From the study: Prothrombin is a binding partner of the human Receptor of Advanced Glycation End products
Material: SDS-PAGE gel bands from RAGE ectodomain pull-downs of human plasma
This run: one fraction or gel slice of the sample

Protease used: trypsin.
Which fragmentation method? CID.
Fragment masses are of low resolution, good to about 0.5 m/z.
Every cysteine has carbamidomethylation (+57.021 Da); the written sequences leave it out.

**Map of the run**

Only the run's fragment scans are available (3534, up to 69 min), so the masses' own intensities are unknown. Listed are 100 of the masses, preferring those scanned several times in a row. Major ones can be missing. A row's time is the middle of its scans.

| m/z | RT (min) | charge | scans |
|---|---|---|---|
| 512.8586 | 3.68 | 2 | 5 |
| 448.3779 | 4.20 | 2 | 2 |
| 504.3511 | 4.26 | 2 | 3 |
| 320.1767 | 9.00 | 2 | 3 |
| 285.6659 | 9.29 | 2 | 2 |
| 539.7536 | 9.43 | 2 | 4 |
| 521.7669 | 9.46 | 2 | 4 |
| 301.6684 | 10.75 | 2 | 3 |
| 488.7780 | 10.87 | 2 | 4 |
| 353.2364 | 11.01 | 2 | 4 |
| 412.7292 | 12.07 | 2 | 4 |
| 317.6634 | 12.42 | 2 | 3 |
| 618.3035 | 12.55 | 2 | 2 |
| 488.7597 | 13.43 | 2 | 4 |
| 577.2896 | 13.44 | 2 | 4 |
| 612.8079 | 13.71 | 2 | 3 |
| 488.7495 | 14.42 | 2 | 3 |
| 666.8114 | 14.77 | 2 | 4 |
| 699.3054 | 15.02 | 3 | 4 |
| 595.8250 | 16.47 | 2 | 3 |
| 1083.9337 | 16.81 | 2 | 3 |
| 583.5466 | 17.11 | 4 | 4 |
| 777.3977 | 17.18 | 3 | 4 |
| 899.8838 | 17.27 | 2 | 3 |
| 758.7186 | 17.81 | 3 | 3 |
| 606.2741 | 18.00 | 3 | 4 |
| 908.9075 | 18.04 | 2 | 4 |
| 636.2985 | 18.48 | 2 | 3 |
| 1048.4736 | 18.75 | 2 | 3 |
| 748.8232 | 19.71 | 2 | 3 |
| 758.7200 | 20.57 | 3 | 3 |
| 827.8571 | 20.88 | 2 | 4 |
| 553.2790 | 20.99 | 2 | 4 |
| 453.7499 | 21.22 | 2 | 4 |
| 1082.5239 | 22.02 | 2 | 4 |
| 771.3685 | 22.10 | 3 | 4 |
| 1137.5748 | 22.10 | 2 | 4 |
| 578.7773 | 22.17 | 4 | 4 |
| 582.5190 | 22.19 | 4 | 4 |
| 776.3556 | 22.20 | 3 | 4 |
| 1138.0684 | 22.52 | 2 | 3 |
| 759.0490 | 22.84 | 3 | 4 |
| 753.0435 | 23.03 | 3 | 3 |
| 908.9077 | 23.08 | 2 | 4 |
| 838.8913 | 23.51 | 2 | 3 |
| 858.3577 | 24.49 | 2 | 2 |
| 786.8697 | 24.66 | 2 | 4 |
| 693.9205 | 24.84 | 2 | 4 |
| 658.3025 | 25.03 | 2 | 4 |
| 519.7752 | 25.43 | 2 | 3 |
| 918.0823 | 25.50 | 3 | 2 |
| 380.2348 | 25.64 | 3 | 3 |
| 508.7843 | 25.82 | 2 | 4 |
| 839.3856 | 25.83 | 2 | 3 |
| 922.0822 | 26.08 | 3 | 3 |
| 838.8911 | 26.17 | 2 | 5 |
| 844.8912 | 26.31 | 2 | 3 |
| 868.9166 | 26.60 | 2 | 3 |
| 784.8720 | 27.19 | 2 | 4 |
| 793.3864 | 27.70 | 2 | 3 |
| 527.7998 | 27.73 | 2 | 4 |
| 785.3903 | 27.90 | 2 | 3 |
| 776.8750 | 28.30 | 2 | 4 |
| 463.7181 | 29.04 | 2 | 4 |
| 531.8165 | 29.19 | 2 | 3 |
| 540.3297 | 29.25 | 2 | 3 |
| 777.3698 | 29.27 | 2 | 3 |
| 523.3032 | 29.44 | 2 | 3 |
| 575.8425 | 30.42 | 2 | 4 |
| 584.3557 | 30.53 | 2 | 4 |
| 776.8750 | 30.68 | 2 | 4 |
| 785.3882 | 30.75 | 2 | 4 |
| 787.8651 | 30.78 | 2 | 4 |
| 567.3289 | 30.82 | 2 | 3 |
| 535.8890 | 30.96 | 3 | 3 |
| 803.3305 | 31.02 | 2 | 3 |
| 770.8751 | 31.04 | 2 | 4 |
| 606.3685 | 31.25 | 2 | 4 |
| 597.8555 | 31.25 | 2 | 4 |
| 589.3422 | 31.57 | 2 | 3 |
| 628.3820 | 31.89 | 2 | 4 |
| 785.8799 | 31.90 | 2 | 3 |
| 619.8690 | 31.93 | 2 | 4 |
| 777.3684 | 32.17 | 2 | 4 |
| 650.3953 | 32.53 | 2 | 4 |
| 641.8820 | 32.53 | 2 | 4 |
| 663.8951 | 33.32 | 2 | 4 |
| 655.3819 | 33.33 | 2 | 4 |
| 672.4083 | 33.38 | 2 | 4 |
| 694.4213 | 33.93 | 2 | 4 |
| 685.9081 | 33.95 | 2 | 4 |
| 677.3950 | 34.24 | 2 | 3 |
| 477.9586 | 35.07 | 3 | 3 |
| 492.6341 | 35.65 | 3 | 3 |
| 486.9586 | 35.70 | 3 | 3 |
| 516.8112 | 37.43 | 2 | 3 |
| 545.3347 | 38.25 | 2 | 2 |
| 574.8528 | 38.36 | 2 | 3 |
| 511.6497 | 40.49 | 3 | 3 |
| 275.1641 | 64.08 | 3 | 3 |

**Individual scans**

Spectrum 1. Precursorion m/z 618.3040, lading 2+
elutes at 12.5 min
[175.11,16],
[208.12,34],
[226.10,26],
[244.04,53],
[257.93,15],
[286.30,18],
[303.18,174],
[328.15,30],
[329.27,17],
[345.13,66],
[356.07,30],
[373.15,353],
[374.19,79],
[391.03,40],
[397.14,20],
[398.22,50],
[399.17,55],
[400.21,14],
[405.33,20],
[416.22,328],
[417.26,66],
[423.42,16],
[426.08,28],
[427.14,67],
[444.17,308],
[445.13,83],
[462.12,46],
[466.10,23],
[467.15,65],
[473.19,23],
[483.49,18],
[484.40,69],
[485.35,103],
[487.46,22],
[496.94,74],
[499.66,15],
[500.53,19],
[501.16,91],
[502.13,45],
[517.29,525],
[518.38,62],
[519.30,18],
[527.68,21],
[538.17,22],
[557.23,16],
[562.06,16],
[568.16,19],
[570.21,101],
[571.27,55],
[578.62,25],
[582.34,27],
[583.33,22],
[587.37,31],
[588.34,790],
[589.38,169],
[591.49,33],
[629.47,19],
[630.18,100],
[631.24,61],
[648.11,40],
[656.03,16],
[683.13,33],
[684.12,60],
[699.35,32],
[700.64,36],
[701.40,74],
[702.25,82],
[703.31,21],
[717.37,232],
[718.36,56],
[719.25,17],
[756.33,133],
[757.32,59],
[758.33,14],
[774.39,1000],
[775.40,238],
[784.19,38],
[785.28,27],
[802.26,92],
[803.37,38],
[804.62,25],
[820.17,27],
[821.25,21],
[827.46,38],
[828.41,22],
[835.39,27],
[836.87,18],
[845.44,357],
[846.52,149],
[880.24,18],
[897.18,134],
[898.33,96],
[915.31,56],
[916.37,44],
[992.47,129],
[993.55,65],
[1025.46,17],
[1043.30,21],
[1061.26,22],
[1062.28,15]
Peptide candidates:
1. ENFAGEATLQR 0.99
Source protein: Apolipoprotein B-100 (APOB, P04114)
Ion assignments:
mz,ion
175.11,y1
226.10,b2-H2O
244.04,b2
303.18,y2
373.15,b3-H2O
398.22,y3-H2O
416.22,y3
417.26,y3 13C
444.17,b4-H2O
462.12,b4
501.16,b5-H2O
517.29,y4
518.38,y4 13C
588.34,y5
589.38,y5 13C
630.18,b6-H2O
699.35,y6-H2O
702.25,b7-NH3
703.31,b7-NH3 13C
717.37,y6
718.36,y6 13C
756.33,y7-H2O
774.39,y7
775.40,y7 13C
802.26,b8-H2O
827.46,y8-H2O
845.44,y8
846.52,y8 13C
915.31,b9-H2O
992.47,y9
993.55,y9 13C

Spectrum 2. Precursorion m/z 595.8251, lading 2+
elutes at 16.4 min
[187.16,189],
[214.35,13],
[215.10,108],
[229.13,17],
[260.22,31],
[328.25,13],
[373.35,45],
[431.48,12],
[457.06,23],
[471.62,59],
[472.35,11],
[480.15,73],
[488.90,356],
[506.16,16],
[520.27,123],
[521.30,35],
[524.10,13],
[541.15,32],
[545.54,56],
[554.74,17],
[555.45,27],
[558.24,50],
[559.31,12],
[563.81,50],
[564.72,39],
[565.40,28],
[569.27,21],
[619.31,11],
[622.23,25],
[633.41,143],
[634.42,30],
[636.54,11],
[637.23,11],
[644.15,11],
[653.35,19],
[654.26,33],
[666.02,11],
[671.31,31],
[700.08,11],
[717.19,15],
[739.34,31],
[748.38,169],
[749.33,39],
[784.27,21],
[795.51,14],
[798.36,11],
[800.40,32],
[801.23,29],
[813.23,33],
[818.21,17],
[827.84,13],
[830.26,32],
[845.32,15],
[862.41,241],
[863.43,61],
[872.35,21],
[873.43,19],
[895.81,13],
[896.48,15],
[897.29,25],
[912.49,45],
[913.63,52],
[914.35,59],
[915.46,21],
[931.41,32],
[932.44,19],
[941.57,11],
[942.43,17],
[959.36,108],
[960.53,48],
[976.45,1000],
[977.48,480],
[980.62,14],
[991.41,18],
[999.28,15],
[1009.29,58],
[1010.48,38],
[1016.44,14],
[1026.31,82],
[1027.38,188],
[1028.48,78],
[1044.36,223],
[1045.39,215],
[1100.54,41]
Peptide candidates:
1. TLNNDIM(+15.99)LIK 0.99
Source protein: Serine protease 1 (PRSS1, P00760, Bos taurus), a common contaminant
Ion assignments:
mz,ion
187.16,a2
215.10,b2
260.22,y2
373.35,y3
488.90,y8++
520.27,y4
521.30,y4 13C
541.15,b5-NH3
558.24,b5
559.31,b5 13C
633.41,y5
634.42,y5 13C
654.26,b6-NH3
671.31,b6
748.38,y6
749.33,y6 13C
800.40,b7-H2O
862.41,y7
863.43,y7 13C
914.35,b8-NH3
915.46,b8-NH3 13C
931.41,b8
932.44,b8 13C
959.36,y8-NH3
960.53,y8-NH3 13C
976.45,y8
977.48,y8 13C
1027.38,b9-NH3
1028.48,b9-NH3 13C
1044.36,b9

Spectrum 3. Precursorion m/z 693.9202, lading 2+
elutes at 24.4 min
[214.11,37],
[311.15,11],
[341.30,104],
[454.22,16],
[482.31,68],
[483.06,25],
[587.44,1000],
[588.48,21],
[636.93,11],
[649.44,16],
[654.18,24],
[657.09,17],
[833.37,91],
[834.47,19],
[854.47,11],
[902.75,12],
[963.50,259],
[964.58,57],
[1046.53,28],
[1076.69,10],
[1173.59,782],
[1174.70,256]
Peptide candidates:
1. NVPLPVIAELPPK 0.99
Source protein: Immunoglobulin heavy constant mu (IGHM, P01871) (or a close relative)
Ion assignments:
mz,ion
214.11,b2
311.15,b3
341.30,y3
454.22,y4
482.31,y9++
587.44,y11++
654.18,y6
963.50,y9
964.58,y9 13C
1046.53,b10
1173.59,y11
1174.70,y11 13C

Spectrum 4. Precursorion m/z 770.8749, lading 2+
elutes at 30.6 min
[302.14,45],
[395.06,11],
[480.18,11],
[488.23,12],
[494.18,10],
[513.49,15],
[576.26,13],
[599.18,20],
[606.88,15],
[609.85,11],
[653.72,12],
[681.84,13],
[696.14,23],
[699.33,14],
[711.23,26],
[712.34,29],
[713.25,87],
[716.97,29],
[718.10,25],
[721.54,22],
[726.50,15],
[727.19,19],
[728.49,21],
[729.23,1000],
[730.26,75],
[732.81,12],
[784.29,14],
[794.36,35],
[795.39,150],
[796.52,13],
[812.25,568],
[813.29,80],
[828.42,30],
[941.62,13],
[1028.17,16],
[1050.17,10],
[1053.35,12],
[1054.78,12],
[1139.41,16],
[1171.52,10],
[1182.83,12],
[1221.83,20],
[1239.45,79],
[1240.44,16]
Peptide candidates:
1. IVNGEEAVPGSWPW 0.90
Source protein: Chymotrypsinogen A (P00766, Bos taurus), a common contaminant
Ion assignments:
mz,ion
302.14,y2
696.14,b7-NH3
711.23,y6-H2O
712.34,y6-NH3
713.25,b7
729.23,y6
730.26,y6 13C
794.36,b8-H2O
795.39,b8-NH3
796.52,b8-NH3 13C
812.25,b8
813.29,b8 13C
828.42,y7
1239.45,b12
1240.44,b12 13C

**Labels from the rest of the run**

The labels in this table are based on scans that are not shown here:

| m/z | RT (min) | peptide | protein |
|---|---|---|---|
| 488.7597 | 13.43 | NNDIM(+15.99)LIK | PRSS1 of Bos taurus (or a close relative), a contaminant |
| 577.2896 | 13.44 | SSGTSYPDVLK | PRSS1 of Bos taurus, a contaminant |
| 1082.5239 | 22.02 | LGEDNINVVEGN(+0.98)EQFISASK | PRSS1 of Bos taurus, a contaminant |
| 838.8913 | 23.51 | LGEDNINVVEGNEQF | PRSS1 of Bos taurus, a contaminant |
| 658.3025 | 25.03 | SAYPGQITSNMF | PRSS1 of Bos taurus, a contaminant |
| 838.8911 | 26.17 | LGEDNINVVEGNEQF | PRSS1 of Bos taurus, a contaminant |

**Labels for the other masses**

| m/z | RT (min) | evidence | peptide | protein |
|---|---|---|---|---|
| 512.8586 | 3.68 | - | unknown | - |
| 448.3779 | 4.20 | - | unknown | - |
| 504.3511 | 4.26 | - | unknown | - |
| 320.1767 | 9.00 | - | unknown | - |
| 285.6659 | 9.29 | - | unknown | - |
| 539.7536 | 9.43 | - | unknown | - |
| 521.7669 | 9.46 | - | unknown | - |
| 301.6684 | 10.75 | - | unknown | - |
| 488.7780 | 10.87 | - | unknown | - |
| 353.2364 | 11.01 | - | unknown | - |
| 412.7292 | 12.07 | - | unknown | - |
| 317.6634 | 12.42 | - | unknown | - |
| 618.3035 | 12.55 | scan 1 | ENFAGEATLQR | APOB |
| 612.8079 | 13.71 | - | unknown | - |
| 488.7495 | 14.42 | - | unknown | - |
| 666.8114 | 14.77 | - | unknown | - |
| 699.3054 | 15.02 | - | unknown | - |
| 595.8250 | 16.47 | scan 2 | TLNNDIM(+15.99)LIK | PRSS1 of Bos taurus, a contaminant |
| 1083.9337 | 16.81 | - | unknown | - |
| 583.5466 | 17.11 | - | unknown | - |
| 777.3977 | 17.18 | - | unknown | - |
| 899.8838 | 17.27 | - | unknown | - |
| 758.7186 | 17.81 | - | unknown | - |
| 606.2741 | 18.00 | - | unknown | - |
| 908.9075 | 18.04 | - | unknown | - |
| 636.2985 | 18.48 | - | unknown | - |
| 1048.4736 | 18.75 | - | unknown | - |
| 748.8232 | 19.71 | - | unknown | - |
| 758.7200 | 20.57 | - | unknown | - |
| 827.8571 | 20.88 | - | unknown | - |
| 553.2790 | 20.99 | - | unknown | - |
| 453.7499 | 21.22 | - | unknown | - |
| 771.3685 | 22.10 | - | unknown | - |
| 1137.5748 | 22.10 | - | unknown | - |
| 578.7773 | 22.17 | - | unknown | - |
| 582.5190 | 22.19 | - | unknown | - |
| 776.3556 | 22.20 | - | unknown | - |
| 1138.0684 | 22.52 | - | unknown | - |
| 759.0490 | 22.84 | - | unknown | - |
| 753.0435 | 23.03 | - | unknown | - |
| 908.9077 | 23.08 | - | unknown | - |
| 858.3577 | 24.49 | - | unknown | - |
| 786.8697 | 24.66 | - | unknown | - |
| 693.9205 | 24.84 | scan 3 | NVPLPVIAELPPK | IGHM (or a close relative) |
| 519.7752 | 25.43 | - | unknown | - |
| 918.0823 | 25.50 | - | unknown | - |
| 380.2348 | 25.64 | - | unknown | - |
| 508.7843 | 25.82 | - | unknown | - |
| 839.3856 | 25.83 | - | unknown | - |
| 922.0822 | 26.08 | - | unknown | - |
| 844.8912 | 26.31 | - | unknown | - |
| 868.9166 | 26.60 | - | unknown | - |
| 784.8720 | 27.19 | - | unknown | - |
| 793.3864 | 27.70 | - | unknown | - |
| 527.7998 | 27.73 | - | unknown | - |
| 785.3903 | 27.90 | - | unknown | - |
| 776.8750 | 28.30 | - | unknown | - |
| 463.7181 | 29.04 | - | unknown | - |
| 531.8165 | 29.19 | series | likely a PEG-type polymer or detergent, in a series with steps of C2H4O | - |
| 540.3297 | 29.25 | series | likely a PEG-type polymer or detergent, in a series with steps of C2H4O | - |
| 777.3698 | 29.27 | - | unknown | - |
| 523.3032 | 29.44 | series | likely a PEG-type polymer or detergent, in a series with steps of C2H4O | - |
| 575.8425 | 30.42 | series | likely a PEG-type polymer or detergent, in a series with steps of C2H4O | - |
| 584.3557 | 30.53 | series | likely a PEG-type polymer or detergent, in a series with steps of C2H4O | - |
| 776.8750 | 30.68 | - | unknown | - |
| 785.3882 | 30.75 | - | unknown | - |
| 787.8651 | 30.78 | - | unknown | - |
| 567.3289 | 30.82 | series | likely a PEG-type polymer or detergent, in a series with steps of C2H4O | - |
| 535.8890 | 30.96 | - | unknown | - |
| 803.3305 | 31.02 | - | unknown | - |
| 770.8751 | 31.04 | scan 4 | IVNGEEAVPGSWPW | Chymotrypsinogen A (P00766) of Bos taurus, a contaminant |
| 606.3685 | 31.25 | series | likely a PEG-type polymer or detergent, in a series with steps of C2H4O | - |
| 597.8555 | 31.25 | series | likely a PEG-type polymer or detergent, in a series with steps of C2H4O | - |
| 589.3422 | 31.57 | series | likely a PEG-type polymer or detergent, in a series with steps of C2H4O | - |
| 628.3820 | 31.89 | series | likely a PEG-type polymer or detergent, in a series with steps of C2H4O | - |
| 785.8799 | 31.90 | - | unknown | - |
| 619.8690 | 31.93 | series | likely a PEG-type polymer or detergent, in a series with steps of C2H4O | - |
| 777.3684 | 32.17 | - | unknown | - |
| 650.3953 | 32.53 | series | likely a PEG-type polymer or detergent, in a series with steps of C2H4O | - |
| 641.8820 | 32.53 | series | likely a PEG-type polymer or detergent, in a series with steps of C2H4O | - |
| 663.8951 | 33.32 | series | likely a PEG-type polymer or detergent, in a series with steps of C2H4O | - |
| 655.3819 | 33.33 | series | likely a PEG-type polymer or detergent, in a series with steps of C2H4O | - |
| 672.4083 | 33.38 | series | likely a PEG-type polymer or detergent, in a series with steps of C2H4O | - |
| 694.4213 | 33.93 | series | likely a PEG-type polymer or detergent, in a series with steps of C2H4O | - |
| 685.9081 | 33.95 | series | likely a PEG-type polymer or detergent, in a series with steps of C2H4O | - |
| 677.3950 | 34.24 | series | likely a PEG-type polymer or detergent, in a series with steps of C2H4O | - |
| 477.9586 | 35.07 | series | likely a PEG-type polymer or detergent, in a series with steps of C2H4O | - |
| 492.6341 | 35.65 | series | likely a PEG-type polymer or detergent, in a series with steps of C2H4O | - |
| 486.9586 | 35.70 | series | likely a PEG-type polymer or detergent, in a series with steps of C2H4O | - |
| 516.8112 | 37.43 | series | likely a PEG-type polymer or detergent, in a series with steps of C2H4O | - |
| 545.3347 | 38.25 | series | likely a PEG-type polymer or detergent, in a series with steps of C2H4O | - |
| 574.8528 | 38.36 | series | likely a PEG-type polymer or detergent, in a series with steps of C2H4O | - |
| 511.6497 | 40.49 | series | likely a PEG-type polymer or detergent, in a series with steps of C2H4O | - |
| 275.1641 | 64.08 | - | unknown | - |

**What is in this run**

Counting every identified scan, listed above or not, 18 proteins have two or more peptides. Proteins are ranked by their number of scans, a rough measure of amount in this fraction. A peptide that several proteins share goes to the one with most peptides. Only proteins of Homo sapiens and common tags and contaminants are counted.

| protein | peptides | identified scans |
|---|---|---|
| Apolipoprotein B-100 (APOB, P04114) | 65 | 127 |
| Serine protease 1 (PRSS1, P00760, Bos taurus), a common contaminant | 32 | 113 |
| Inter-alpha-trypsin inhibitor heavy chain H2 (ITIH2, P19823) | 9 | 20 |
| Albumin (ALB, P02768) | 10 | 19 |
| Keratin, type II cytoskeletal 1 (KRT1, P04264), a common contaminant | 10 | 18 |
| Immunoglobulin heavy constant mu (IGHM, P01871) | 6 | 12 |
| Inter-alpha-trypsin inhibitor heavy chain H1 (ITIH1, P19827) | 6 | 10 |
| Prolow-density lipoprotein receptor-related protein 1 (LRP1, Q07954) | 4 | 7 |
| Complement C4-A (C4A, P0C0L4) (or a close relative) | 3 | 7 |
| Coagulation factor V (F5, P12259) | 3 | 7 |
| Keratin, type I cytoskeletal 9 (KRT9, P35527), a common contaminant | 4 | 6 |
| Chymotrypsinogen A (P00766, Bos taurus), a common contaminant | 3 | 6 |
| Alpha-2-macroglobulin (A2M, P01023) | 4 | 5 |
| Thrombospondin-1 (THBS1, P07996) | 3 | 4 |
| C4b-binding protein alpha chain (C4BPA, P04003) | 2 | 3 |
| Keratin, type II cytoskeletal 2 epidermal (KRT2, P35908), a common contaminant | 2 | 3 |
| Albumin (ALB, P02769, Bos taurus), a common contaminant | 2 | 3 |
| Complement C3 (C3, P01024) | 2 | 2 |